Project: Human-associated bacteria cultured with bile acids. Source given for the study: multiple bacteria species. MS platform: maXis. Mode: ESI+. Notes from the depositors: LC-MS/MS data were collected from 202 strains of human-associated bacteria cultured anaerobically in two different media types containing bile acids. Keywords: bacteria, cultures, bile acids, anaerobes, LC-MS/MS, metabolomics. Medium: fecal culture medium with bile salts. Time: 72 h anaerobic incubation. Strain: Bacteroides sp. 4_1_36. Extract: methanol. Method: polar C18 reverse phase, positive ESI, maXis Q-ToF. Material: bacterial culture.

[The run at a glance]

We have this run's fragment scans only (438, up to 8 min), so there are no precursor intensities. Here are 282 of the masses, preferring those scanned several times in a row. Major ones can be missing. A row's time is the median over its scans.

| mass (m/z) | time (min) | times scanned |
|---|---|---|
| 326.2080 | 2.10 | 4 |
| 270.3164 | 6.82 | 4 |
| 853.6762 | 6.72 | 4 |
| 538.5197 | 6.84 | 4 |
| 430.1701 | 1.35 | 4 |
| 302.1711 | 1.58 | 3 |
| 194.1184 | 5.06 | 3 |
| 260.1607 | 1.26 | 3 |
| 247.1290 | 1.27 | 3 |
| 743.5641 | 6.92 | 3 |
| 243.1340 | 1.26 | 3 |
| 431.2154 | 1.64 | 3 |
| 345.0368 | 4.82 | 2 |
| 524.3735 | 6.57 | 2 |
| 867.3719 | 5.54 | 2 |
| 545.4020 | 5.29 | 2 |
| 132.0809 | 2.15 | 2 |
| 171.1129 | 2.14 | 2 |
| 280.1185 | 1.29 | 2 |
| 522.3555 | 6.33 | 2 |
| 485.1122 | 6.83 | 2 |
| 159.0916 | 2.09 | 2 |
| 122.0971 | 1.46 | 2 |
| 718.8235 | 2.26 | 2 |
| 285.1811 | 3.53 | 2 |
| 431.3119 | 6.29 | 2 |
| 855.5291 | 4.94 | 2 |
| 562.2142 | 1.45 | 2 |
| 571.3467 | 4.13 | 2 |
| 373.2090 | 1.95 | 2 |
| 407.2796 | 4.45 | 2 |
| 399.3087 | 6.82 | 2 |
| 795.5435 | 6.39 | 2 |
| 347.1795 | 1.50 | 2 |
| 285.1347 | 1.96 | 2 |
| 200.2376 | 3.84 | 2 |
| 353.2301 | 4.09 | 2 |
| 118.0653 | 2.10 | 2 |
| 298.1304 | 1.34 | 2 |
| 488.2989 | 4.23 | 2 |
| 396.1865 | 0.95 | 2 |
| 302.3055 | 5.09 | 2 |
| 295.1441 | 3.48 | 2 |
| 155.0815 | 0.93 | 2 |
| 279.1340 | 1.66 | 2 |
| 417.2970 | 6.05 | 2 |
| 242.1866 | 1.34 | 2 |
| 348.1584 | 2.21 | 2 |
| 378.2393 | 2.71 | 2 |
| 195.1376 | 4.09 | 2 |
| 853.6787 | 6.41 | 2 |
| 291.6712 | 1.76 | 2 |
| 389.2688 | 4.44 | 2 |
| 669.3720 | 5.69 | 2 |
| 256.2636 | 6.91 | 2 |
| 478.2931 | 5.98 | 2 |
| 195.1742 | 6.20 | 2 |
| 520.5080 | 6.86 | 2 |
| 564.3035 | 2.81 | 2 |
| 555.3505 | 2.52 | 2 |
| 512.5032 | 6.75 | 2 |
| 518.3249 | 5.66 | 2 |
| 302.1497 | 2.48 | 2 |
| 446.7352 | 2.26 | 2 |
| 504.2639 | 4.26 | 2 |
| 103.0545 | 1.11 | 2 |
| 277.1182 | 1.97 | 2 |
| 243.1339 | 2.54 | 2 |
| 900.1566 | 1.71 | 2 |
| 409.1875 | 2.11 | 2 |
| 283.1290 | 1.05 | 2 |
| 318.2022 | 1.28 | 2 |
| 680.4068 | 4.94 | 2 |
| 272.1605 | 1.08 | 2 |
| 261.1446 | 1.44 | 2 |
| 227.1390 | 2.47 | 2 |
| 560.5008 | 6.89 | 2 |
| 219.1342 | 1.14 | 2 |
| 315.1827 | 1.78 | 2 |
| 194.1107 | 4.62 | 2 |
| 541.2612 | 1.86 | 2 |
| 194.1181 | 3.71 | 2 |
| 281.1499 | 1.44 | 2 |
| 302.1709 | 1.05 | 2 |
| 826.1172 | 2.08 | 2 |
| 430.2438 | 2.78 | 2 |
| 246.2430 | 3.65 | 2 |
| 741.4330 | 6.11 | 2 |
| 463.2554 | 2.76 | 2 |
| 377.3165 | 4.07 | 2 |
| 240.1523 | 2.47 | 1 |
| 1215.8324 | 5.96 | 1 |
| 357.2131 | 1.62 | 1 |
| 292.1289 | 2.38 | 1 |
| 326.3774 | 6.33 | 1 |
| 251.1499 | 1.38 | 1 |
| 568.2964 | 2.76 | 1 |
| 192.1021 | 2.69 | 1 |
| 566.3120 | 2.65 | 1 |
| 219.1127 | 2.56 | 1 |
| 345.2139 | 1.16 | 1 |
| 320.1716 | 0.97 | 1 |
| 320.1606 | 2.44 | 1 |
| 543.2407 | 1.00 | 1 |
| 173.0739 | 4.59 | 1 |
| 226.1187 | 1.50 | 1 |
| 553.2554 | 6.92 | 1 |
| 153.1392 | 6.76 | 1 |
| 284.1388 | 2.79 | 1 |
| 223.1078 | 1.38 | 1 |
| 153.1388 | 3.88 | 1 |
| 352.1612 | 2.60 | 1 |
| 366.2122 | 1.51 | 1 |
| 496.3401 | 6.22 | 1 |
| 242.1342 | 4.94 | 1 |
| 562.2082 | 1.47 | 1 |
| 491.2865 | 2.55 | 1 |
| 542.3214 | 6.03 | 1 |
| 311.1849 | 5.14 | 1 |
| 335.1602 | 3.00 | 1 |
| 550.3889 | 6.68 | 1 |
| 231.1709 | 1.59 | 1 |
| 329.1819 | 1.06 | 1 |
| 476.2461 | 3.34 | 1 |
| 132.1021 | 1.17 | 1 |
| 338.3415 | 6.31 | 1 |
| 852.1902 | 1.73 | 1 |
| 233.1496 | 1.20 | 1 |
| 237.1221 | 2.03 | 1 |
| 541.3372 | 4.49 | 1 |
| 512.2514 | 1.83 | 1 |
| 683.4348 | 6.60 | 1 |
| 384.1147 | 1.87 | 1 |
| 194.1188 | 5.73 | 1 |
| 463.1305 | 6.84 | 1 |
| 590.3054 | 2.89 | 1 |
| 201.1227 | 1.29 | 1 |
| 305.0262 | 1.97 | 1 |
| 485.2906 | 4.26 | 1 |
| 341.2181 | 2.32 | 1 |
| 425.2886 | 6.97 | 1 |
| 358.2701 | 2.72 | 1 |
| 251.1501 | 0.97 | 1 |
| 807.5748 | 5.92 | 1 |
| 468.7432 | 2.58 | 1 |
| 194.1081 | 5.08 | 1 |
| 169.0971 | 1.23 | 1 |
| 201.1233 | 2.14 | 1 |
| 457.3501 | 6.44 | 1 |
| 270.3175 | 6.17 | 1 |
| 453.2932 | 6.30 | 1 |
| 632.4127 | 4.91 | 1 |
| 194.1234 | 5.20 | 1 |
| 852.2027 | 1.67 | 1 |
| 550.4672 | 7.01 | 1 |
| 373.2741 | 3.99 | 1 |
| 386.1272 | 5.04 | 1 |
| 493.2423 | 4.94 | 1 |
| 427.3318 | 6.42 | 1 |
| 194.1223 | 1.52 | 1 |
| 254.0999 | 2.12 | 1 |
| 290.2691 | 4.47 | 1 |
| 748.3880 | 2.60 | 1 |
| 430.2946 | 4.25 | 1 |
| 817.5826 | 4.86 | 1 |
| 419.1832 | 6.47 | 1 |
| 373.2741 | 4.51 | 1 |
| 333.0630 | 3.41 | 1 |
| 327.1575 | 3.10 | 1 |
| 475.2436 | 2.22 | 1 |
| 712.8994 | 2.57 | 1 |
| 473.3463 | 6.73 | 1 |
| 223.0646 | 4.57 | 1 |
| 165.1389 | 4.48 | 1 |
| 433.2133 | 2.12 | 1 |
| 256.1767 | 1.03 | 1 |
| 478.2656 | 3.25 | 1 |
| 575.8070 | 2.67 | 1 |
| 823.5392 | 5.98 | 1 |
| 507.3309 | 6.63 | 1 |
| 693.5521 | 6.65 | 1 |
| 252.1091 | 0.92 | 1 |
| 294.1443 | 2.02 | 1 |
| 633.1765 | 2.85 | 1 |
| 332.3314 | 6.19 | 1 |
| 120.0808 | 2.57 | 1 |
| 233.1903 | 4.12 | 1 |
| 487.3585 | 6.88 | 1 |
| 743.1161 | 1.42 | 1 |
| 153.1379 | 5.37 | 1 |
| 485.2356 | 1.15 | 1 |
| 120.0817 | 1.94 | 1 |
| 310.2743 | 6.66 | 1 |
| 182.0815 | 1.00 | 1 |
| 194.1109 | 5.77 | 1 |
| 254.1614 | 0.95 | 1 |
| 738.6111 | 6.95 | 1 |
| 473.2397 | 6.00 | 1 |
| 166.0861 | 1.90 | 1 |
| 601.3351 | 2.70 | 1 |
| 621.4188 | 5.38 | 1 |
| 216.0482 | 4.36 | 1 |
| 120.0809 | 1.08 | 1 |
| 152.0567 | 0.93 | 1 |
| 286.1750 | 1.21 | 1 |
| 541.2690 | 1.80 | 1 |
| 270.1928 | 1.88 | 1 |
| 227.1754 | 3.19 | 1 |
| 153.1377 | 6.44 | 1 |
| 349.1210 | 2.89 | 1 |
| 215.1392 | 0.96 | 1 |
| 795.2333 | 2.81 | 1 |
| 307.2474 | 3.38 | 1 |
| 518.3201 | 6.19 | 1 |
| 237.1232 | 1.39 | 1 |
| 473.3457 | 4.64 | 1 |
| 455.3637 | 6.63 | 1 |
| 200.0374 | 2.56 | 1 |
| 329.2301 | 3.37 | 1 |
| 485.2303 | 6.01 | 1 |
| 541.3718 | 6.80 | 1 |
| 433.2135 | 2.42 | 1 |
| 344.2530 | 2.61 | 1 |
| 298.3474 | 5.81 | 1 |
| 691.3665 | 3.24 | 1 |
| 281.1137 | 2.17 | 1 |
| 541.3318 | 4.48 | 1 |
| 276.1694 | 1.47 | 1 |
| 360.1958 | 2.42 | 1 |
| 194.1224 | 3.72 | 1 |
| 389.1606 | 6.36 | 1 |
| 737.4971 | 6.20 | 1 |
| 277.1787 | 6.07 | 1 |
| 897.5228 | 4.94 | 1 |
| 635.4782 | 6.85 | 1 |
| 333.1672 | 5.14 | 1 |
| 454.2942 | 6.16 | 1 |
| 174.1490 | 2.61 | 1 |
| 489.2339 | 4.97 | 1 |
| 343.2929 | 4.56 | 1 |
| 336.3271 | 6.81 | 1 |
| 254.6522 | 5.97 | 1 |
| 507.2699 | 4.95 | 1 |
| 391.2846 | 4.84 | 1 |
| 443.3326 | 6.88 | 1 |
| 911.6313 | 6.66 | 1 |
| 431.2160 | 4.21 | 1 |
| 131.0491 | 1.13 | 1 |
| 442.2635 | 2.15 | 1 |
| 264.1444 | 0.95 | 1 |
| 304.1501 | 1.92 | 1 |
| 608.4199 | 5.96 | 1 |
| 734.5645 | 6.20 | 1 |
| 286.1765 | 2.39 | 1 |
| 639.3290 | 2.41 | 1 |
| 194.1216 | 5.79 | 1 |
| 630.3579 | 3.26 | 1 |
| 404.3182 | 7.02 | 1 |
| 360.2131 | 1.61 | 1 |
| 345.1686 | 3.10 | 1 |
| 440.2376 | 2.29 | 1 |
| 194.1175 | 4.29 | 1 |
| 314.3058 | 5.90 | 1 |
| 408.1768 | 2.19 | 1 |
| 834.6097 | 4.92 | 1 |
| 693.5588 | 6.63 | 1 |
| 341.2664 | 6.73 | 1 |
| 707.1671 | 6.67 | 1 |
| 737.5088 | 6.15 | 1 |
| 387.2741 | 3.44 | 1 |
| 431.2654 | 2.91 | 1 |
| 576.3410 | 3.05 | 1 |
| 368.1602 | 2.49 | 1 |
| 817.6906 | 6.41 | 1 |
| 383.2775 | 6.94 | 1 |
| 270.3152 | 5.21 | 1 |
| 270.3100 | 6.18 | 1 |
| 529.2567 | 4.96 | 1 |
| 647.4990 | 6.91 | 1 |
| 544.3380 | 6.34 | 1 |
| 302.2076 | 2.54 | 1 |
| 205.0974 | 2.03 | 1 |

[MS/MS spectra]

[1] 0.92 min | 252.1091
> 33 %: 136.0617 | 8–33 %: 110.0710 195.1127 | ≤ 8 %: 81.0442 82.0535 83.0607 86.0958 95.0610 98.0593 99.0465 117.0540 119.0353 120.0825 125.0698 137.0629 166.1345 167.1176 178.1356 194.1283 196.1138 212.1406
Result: Tentatively Deoxyadenosine, Nc1ncnc2c1ncn2C1CC(O)C(CO)O1 or a related isomer (C10H13N5O3, [M+H]+).
Possible structures for C10H13N5O3 [M+H]+ (probability):
Deoxyadenosine, Nc1ncnc2c1ncn2C1CC(O)C(CO)O1: 40%
5'-deoxyadenosine, CC1OC(n2cnc3c(N)ncnc32)C(O)C1O: 6%
cordycepin, Nc1ncnc2c1ncn2C1OC(CO)CC1O: 5%
not listed: 49%

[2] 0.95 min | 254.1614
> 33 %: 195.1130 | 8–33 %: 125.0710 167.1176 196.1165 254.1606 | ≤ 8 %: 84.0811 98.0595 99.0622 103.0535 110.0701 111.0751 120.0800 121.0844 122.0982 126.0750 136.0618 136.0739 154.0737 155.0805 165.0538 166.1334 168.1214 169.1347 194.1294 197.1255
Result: Tentatively Verpacamide A, NC(N)=NCCCC1NC(=O)C2CCCN2C1=O or a related isomer (C11H19N5O2, [M+H]+).

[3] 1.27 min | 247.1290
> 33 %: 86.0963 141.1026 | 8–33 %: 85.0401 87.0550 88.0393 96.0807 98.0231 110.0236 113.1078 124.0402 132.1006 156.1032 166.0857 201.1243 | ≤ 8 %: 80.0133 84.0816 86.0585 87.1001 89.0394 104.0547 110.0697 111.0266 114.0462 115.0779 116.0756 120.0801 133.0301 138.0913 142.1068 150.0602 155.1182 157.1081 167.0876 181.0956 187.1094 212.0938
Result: Level 3: C10H18N2O5 | [M+H]+ | aspartylleucine or isomer | CC(C)CC(NC(=O)C(N)CC(=O)O)C(=O)O

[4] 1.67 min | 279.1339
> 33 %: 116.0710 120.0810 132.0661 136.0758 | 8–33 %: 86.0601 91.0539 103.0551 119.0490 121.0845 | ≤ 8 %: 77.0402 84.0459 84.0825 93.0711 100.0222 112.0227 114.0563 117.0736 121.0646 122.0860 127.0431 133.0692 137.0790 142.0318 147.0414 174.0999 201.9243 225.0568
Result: Tentatively tyrosyl-proline, NC(Cc1ccc(O)cc1)C(=O)N1CCCC1C(=O)O or a related isomer (C14H18N2O4, [M+H]+). Class: Carboxylic acids and derivatives.

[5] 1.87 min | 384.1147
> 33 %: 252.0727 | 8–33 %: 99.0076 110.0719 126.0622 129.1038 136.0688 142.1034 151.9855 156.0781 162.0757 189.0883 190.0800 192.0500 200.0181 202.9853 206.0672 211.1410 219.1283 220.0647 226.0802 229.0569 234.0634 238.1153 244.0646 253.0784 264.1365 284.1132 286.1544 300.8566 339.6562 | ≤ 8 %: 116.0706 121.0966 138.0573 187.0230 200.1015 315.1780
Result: [M+H]+ of C14H17N5O8; best candidate, uncertain: S-N6-succinyladenosine, O=C(O)CC(Nc1ncnc2c1ncn2C1OC(CO)C(O)C1O)C(=O)O.
Possible structures for C14H17N5O8 [M+H]+ (probability):
S-N6-succinyladenosine, O=C(O)CC(Nc1ncnc2c1ncn2C1OC(CO)C(O)C1O)C(=O)O: 51%
not listed: 49%

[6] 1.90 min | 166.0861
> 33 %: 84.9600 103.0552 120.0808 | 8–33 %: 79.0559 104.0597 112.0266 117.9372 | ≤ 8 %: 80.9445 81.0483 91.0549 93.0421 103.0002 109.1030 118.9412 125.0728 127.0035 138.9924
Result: [M+H]+ of C9H11NO2, probably Phenylalanine, NC(Cc1ccccc1)C(=O)O. A better scan would help confirm this.
Possible structures for C9H11NO2 [M+H]+ (probability):
Phenylalanine, NC(Cc1ccccc1)C(=O)O: 73%
not listed: 27%

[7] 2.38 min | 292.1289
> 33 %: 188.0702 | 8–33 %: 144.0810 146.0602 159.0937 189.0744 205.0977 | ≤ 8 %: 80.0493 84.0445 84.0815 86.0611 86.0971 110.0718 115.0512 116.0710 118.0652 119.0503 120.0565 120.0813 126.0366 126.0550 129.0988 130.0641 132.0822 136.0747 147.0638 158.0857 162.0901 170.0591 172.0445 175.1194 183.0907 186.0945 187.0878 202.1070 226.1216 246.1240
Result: Tentatively NC(CO)C(=O)NC(Cc1c[nH]c2ccccc12)C(=O)O or a related isomer (C14H17N3O4, [M+H]+).

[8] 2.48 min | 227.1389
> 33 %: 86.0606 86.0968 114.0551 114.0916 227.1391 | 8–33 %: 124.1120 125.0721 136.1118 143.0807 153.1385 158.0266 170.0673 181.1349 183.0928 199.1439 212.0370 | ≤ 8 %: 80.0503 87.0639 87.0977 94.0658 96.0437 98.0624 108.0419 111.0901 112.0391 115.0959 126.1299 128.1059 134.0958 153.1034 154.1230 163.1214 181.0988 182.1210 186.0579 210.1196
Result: Formula C11H18N2O3, ion [M+H]+. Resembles cyclo(L-Leu-L-4-Hyp) (CC(C)CC1NC(=O)C2CC(O)CN2C1=O) but not peak for peak; possibly an isomer.

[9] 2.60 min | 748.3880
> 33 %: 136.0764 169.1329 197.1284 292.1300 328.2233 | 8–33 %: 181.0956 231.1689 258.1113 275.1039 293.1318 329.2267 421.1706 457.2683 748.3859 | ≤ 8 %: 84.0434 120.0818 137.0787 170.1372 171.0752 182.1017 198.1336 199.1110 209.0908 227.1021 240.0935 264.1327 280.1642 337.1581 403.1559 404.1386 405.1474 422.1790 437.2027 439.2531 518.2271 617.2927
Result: Tentatively CC(C)CC(NC(=O)C(NC(=O)C1CCCN1C(=O)C(CCC(=O)O)NC(=O)C(CCC(N)=O)NC(=O)C(N)Cc1ccc(O)cc1)C(C)C)C(=O)O or a related isomer (C35H53N7O11, [M+H]+).
Possible structures for C35H53N7O11 [M+H]+ (probability):
CC(C)CC(NC(=O)C(NC(=O)C1CCCN1C(=O)C(CCC(=O)O)NC(=O)C(CCC(N)=O)NC(=O)C(N)Cc1ccc(O)cc1)C(C)C)C(=O)O: 37%
not listed: 63%

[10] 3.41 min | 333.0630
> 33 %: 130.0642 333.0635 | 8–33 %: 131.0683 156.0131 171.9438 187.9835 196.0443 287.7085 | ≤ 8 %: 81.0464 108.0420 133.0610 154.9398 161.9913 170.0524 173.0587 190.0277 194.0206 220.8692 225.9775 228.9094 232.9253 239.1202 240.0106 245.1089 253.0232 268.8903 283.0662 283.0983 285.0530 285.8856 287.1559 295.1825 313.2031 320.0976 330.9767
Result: [M+Na]+ of C12H14N4O4S; best candidate, uncertain: Sulfadimethoxine, COc1cc(NS(=O)(=O)c2ccc(N)cc2)nc(OC)n1. Class: Benzene and substituted derivatives. Another ion of the same compound would help confirm this.

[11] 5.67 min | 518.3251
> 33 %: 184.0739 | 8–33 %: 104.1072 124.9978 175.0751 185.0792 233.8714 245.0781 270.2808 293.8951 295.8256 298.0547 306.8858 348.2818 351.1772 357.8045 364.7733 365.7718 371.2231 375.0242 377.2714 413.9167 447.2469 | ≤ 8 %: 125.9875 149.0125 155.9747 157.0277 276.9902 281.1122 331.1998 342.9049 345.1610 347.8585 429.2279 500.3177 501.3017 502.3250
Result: Lipid: LPC 18:3 (C26H48NO7P, [M+H]+). The chain is known only by its carbons and double bonds.

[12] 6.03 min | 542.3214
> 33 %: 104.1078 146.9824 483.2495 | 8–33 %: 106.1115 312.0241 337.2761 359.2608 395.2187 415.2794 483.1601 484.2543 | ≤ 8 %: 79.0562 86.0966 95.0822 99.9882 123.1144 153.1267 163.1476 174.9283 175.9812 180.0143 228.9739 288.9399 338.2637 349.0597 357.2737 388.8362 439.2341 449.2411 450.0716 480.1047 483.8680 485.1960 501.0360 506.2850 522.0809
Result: Tentatively the lipid LPC 18:2 (C26H50NO7P, [M+Na]+).

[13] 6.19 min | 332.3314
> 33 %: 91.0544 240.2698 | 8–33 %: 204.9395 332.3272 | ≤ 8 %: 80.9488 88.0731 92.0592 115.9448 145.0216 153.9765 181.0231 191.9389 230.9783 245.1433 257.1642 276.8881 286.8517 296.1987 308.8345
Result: Tentatively Benzyl-dimethyl-tetradecylammonium, CCCCCCCCCCCCCC[N+](C)(C)Cc1ccccc1 or a related isomer (C23H42N, [M]+). A better scan would help confirm this.

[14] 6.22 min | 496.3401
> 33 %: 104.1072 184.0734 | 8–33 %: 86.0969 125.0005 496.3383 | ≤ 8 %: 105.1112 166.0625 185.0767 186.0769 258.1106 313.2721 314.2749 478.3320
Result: [M+H]+ of LPC 16:0, C24H50NO7P (rule-based lipid annotation).

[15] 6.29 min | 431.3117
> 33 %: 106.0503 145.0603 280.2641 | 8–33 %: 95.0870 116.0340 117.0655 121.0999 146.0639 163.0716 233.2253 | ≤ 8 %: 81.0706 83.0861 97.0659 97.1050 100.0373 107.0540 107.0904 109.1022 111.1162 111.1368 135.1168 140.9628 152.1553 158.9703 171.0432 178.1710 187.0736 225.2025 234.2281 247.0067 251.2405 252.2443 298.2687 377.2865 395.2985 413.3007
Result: Tentatively N-3-hydroxy-13-methyl-hexadecanoyl glycyl-serine, CC(C)CCCCCCCCCCCC(O)CC(=O)NCC(=O)NC(CO)C(=O)O or a related isomer (C22H42N2O6, [M+H]+).

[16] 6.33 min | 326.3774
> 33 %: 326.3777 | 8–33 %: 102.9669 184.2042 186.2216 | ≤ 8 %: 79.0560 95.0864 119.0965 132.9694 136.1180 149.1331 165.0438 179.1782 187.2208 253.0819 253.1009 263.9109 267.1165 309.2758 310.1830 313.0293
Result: Tentatively Didecyl-dimethylammonium, CCCCCCCCCC[N+](C)(C)CCCCCCCCCC or a related isomer (C22H48N, [M]+).

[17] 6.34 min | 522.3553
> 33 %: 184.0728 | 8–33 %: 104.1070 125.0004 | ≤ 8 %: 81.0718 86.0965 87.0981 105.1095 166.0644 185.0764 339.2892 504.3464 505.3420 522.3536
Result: lysophosphatidylcholine; LPC 18:1; C26H52NO7P; [M+H]+. The chain is known only by its carbons and double bonds.

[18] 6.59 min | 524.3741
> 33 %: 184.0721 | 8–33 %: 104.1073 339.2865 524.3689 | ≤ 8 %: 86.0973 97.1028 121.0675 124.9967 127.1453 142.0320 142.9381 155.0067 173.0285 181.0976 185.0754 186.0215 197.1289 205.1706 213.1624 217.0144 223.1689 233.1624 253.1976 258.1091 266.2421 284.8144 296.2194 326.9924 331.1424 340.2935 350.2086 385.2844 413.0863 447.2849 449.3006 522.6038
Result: Lipid: LPC 18:0 (C26H54NO7P, [M+H]+). Branching and the place of the chain on the backbone are not determined.

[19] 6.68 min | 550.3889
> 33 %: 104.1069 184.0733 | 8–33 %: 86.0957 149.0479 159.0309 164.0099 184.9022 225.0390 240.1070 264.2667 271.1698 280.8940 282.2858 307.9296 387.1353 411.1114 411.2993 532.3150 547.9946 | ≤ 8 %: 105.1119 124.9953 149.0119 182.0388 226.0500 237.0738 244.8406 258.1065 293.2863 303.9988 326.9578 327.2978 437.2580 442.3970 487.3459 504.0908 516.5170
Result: lysophosphatidylcholine; LPC 20:1; C28H56NO7P; [M+H]+. The chain is known only by its carbons and double bonds.

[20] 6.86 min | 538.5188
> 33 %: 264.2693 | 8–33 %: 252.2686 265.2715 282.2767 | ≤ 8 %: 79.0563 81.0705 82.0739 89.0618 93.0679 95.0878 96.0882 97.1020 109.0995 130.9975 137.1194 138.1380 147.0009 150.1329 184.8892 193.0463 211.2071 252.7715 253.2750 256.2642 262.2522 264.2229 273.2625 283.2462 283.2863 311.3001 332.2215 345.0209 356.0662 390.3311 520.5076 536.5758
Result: The fragments point to ceramide: Cer 18:1;O2/16:0, C34H67NO3, [M+H]+. Double-bond positions are not determined.

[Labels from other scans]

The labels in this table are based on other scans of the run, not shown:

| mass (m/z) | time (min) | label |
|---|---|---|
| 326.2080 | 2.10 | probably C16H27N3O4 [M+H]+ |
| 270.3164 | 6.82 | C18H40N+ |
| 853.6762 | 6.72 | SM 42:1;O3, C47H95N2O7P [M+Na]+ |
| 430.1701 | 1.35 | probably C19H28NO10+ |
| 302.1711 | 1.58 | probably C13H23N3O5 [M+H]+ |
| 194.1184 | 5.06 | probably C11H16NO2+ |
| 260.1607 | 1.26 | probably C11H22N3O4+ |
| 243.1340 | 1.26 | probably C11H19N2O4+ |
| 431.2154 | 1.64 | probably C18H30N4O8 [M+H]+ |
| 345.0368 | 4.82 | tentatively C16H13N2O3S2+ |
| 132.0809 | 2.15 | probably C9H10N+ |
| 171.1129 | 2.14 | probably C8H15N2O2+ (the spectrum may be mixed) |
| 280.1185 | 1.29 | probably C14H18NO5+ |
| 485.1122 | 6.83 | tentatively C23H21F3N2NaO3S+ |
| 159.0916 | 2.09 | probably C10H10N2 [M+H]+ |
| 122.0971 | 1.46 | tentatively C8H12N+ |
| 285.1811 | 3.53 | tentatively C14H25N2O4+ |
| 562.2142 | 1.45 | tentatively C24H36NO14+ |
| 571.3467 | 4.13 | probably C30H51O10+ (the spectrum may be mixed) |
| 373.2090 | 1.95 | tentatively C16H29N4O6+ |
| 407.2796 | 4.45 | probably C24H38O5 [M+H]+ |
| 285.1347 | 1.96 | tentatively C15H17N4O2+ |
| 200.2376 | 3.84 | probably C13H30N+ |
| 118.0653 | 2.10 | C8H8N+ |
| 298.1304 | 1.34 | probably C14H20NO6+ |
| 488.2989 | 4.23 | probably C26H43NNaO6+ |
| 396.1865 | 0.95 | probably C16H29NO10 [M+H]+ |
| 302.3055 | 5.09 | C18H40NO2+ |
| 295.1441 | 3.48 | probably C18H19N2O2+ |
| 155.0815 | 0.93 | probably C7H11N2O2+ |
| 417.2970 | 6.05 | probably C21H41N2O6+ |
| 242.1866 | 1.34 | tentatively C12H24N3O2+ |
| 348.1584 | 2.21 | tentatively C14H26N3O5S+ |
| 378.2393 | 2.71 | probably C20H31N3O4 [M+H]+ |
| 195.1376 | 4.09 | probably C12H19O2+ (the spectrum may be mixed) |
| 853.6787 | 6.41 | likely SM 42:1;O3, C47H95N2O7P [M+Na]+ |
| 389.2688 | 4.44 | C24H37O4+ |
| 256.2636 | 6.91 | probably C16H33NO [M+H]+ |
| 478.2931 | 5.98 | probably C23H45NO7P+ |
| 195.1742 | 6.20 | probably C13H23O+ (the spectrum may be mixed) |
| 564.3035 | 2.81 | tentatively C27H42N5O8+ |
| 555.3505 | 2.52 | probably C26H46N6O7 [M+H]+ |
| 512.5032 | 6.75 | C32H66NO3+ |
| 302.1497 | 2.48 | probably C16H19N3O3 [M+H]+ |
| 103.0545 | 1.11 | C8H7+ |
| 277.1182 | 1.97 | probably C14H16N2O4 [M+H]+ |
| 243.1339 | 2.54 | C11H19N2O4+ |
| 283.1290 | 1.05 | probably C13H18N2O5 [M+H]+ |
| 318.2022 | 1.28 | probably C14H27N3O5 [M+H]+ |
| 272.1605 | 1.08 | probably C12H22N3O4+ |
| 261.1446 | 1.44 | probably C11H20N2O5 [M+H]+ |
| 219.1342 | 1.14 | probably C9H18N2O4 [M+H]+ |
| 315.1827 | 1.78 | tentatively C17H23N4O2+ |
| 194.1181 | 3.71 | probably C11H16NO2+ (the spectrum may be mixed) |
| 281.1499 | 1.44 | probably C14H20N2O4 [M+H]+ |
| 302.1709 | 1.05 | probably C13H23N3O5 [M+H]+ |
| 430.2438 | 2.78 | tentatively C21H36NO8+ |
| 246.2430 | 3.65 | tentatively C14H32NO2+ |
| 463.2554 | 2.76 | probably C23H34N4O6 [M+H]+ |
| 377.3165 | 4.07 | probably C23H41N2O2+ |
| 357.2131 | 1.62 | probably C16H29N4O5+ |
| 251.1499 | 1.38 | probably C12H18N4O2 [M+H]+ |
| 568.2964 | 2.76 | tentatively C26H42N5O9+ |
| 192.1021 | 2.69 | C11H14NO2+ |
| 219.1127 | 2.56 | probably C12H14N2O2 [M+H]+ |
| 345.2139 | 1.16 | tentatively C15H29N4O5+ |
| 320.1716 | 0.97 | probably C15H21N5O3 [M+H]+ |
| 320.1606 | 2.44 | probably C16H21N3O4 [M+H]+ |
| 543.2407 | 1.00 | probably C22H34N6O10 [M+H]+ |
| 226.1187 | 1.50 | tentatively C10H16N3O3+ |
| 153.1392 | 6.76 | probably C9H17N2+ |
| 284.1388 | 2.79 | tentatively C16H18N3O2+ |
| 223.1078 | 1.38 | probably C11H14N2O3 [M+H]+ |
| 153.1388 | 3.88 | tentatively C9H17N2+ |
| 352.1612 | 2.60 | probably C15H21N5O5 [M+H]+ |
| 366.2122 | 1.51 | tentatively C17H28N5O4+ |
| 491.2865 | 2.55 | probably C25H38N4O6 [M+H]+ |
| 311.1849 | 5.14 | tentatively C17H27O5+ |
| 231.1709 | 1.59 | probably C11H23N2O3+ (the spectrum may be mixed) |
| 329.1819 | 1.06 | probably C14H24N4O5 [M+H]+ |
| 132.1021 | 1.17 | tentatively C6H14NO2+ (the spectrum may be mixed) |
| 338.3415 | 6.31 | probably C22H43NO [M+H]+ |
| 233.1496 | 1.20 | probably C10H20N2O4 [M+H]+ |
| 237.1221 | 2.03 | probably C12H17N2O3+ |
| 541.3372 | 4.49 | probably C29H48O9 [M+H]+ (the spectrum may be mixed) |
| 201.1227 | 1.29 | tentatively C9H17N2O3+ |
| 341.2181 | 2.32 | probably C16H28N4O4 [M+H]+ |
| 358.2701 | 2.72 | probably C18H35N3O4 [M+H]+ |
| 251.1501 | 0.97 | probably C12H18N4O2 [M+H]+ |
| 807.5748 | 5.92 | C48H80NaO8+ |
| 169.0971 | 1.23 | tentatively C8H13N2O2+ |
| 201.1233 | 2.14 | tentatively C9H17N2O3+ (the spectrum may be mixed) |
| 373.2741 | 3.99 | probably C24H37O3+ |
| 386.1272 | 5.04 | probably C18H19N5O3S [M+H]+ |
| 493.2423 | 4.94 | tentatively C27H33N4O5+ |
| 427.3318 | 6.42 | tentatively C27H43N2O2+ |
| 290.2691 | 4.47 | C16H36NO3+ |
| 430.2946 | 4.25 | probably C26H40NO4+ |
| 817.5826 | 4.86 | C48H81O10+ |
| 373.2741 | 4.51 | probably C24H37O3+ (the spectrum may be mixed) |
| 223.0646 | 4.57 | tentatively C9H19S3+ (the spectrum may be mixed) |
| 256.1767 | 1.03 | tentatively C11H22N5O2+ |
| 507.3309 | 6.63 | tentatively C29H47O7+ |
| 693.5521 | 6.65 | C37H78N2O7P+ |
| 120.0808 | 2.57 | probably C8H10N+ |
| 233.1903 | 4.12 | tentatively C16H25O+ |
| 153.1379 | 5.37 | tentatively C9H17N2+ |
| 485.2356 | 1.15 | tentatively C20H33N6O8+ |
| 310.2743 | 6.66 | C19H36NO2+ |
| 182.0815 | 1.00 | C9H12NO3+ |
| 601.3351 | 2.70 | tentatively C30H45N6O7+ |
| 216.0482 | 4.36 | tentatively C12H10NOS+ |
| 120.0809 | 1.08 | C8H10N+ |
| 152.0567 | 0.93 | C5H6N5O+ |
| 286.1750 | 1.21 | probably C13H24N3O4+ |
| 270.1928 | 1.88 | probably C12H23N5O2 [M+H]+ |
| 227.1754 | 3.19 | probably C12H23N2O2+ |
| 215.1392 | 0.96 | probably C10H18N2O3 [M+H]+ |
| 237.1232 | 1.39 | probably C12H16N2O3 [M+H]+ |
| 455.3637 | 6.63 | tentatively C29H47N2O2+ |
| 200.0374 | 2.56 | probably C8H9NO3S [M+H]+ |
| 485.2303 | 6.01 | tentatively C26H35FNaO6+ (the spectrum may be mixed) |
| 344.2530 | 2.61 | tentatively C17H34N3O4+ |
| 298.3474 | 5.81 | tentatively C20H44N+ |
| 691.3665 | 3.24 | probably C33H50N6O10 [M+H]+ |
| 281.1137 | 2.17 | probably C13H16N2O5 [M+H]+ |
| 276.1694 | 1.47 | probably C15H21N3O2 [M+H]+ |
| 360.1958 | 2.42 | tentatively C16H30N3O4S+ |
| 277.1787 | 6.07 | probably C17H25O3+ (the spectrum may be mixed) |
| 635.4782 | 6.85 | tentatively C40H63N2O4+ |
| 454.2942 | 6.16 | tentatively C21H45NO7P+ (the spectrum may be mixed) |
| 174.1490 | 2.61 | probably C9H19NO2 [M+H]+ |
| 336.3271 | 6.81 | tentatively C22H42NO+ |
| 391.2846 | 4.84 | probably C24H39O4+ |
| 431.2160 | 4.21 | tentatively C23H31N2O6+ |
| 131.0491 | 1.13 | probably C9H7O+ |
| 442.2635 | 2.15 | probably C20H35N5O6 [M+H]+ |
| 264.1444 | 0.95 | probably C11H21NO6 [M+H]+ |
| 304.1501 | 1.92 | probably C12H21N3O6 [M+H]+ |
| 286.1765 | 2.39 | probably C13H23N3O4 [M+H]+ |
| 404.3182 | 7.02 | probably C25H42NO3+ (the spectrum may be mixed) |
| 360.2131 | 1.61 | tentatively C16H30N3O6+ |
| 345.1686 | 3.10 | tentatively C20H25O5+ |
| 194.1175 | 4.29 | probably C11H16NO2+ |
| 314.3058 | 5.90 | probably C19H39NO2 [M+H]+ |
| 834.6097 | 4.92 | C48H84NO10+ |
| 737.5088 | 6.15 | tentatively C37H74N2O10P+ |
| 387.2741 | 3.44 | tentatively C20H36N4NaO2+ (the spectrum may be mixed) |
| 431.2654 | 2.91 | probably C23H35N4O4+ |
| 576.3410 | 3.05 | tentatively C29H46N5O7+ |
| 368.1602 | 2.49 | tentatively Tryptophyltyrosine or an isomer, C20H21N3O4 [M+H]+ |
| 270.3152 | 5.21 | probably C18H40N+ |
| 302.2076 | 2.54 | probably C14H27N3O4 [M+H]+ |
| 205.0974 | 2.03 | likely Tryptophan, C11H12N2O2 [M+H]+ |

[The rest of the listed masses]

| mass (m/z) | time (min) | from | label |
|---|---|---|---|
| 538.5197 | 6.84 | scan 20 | Cer 18:1;O2/16:0, C34H67NO3 [M+H]+ |
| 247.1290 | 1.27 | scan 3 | tentatively aspartylleucine or an isomer, C10H18N2O5 [M+H]+ |
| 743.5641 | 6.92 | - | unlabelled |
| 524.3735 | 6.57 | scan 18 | LPC 18:0, C26H54NO7P [M+H]+ |
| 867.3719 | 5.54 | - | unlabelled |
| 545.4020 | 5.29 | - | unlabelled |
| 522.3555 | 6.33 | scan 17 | LPC 18:1, C26H52NO7P [M+H]+ |
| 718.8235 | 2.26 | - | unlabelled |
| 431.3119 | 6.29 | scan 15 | tentatively N-3-hydroxy-13-methyl-hexadecanoyl glycyl-serine or an isomer, C22H42N2O6 [M+H]+ |
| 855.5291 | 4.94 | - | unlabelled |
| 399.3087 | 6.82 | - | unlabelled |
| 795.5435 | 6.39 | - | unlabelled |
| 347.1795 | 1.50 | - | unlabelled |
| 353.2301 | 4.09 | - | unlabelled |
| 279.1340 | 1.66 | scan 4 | tentatively tyrosyl-proline or an isomer, C14H18N2O4 [M+H]+ |
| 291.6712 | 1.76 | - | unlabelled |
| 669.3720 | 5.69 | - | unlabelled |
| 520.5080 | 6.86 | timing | probably [M+H-H2O]+ of the molecule that gives 538.5197 (Cer 18:1;O2/16:0) |
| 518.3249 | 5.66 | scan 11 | LPC 18:3, C26H48NO7P [M+H]+ |
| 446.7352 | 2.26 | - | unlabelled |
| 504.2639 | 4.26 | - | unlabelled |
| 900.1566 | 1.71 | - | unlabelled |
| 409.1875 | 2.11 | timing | probably [2M+H]+ of the molecule that gives 205.0974 (likely Tryptophan) |
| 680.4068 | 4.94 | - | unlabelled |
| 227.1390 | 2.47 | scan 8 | tentatively cyclo(L-Leu-L-4-Hyp) or an isomer, C11H18N2O3 [M+H]+ |
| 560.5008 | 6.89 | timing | probably [M+Na]+ of the molecule that gives 538.5197 (Cer 18:1;O2/16:0) |
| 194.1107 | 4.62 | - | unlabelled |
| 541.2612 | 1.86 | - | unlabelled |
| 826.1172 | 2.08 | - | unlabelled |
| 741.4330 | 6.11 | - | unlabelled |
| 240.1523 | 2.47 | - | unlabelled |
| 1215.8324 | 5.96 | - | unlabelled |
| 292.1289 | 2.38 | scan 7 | tentatively NC(CO)C(=O)NC(Cc1c[nH]c2ccccc12)C(=O)O or an isomer, C14H17N3O4 [M+H]+ |
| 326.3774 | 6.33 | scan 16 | tentatively Didecyl-dimethylammonium or an isomer, C22H48N [M]+, usually a lab contaminant |
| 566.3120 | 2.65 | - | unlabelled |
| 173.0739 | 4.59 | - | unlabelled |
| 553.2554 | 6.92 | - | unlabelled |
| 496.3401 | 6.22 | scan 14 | LPC 16:0, C24H50NO7P [M+H]+ |
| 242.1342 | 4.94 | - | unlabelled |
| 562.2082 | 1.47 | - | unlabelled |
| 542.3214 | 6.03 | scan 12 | tentatively LPC 18:2, C26H50NO7P [M+Na]+ |
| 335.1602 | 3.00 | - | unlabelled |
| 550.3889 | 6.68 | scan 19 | LPC 20:1, C28H56NO7P [M+H]+ |
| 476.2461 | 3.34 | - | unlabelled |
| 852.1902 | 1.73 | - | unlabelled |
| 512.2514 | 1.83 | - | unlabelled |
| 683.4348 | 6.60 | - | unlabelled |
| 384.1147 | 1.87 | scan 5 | tentatively S-N6-succinyladenosine, C14H17N5O8 [M+H]+ |
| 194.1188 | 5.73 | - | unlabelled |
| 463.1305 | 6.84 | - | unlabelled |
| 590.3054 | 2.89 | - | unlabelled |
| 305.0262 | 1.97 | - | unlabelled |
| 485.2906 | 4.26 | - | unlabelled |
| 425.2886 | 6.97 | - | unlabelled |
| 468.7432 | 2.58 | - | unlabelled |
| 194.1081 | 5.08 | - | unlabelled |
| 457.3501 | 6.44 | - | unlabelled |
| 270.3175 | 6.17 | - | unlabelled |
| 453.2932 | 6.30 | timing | probably [M+Na]+ of the molecule that gives 431.3119 (C22H42N2O6) |
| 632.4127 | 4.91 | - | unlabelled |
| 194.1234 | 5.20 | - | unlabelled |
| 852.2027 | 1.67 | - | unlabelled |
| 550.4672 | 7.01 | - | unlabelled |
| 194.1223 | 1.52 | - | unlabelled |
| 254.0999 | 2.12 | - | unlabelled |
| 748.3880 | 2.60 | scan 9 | tentatively CC(C)CC(NC(=O)C(NC(=O)C1CCCN1C(=O)C(CCC(=O)O)NC(=O)C(CCC(N)=O)NC(=O)C(N)Cc1ccc(O)cc1)C(C)C)C(=O)O or an isomer, C35H53N7O11 [M+H]+ |
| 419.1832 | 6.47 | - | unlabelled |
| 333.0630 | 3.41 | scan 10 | tentatively Sulfadimethoxine, C12H14N4O4S [M+Na]+, often an added standard |
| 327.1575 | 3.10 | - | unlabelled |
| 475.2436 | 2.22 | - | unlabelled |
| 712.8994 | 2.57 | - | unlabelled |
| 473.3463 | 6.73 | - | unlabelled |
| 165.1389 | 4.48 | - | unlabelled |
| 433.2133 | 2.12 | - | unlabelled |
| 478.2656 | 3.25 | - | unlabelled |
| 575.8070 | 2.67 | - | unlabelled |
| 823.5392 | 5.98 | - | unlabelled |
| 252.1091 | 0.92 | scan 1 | tentatively Deoxyadenosine or an isomer, C10H13N5O3 [M+H]+ |
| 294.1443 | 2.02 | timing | probably [M+NH4]+ of the molecule that gives 277.1182 (C14H16N2O4) |
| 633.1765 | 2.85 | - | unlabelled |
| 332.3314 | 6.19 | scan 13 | tentatively Benzyl-dimethyl-tetradecylammonium or an isomer, C23H42N [M]+, usually a lab contaminant |
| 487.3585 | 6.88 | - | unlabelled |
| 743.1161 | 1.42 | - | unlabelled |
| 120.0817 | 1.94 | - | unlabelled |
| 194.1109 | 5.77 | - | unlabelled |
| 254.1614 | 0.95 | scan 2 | tentatively Verpacamide A or an isomer, C11H19N5O2 [M+H]+ |
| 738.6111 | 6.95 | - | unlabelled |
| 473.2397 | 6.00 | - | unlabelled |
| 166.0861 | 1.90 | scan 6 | likely Phenylalanine, C9H11NO2 [M+H]+ |
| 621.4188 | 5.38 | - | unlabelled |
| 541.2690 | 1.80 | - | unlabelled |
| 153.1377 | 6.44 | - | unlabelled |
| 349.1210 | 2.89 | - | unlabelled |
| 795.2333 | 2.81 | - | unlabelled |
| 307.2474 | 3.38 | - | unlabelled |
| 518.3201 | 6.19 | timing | probably [M+Na]+ of the molecule that gives 496.3401 (LPC 16:0) |
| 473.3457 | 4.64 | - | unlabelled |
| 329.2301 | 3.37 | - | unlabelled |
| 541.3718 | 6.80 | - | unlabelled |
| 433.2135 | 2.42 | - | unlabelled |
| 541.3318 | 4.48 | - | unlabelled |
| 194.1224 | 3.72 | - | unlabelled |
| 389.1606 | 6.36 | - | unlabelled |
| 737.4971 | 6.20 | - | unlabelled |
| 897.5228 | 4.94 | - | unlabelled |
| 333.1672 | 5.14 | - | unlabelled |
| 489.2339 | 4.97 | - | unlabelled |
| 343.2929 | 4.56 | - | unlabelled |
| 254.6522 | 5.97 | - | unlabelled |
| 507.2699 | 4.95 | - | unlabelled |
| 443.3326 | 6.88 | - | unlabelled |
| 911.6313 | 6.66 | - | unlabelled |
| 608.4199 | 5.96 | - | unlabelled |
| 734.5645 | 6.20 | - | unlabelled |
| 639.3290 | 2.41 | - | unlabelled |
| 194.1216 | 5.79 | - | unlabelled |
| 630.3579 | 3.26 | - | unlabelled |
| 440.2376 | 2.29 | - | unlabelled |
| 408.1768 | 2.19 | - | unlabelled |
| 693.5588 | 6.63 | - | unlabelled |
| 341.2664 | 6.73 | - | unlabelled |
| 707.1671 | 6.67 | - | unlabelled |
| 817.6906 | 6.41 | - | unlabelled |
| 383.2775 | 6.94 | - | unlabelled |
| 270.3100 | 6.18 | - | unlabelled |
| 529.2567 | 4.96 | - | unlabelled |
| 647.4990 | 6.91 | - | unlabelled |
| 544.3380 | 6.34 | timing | probably [M+Na]+ of the molecule that gives 522.3555 (LPC 18:1) |

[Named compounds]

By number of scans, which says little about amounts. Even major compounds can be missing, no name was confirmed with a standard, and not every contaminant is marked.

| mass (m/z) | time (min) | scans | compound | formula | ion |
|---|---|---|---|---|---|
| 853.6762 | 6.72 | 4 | SM 42:1;O3 | C47H95N2O7P | [M+Na]+ |
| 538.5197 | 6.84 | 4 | Cer 18:1;O2/16:0 | C34H67NO3 | [M+H]+ |
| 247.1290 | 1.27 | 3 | tentatively aspartylleucine or an isomer | C10H18N2O5 | [M+H]+ |
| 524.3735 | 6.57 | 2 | LPC 18:0 | C26H54NO7P | [M+H]+ |
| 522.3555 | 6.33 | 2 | LPC 18:1 | C26H52NO7P | [M+H]+ |
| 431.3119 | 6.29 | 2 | tentatively N-3-hydroxy-13-methyl-hexadecanoyl glycyl-serine or an isomer | C22H42N2O6 | [M+H]+ |
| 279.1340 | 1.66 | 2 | tentatively tyrosyl-proline or an isomer | C14H18N2O4 | [M+H]+ |
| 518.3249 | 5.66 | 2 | LPC 18:3 | C26H48NO7P | [M+H]+ |
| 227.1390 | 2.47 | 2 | tentatively cyclo(L-Leu-L-4-Hyp) or an isomer | C11H18N2O3 | [M+H]+ |
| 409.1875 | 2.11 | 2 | likely Tryptophan | C11H12N2O2 | probably [2M+H]+ |
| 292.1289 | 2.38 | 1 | tentatively NC(CO)C(=O)NC(Cc1c[nH]c2ccccc12)C(=O)O or an isomer | C14H17N3O4 | [M+H]+ |
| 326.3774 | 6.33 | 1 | tentatively Didecyl-dimethylammonium or an isomer, usually a lab contaminant | C22H48N | [M]+ |
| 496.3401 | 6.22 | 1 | LPC 16:0 | C24H50NO7P | [M+H]+ |
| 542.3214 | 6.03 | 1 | tentatively LPC 18:2 | C26H50NO7P | [M+Na]+ |
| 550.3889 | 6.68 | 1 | LPC 20:1 | C28H56NO7P | [M+H]+ |
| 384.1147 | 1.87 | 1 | tentatively S-N6-succinyladenosine | C14H17N5O8 | [M+H]+ |
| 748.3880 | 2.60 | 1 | tentatively CC(C)CC(NC(=O)C(NC(=O)C1CCCN1C(=O)C(CCC(=O)O)NC(=O)C(CCC(N)=O)NC(=O)C(N)Cc1ccc(O)cc1)C(C)C)C(=O)O or an isomer | C35H53N7O11 | [M+H]+ |
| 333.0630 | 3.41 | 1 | tentatively Sulfadimethoxine, often an added standard | C12H14N4O4S | [M+Na]+ |
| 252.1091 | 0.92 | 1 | tentatively Deoxyadenosine or an isomer | C10H13N5O3 | [M+H]+ |
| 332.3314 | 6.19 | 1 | tentatively Benzyl-dimethyl-tetradecylammonium or an isomer, usually a lab contaminant | C23H42N | [M]+ |
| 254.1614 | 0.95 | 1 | tentatively Verpacamide A or an isomer | C11H19N5O2 | [M+H]+ |
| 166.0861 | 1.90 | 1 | likely Phenylalanine | C9H11NO2 | [M+H]+ |
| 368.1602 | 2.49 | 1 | tentatively Tryptophyltyrosine or an isomer | C20H21N3O4 | [M+H]+ |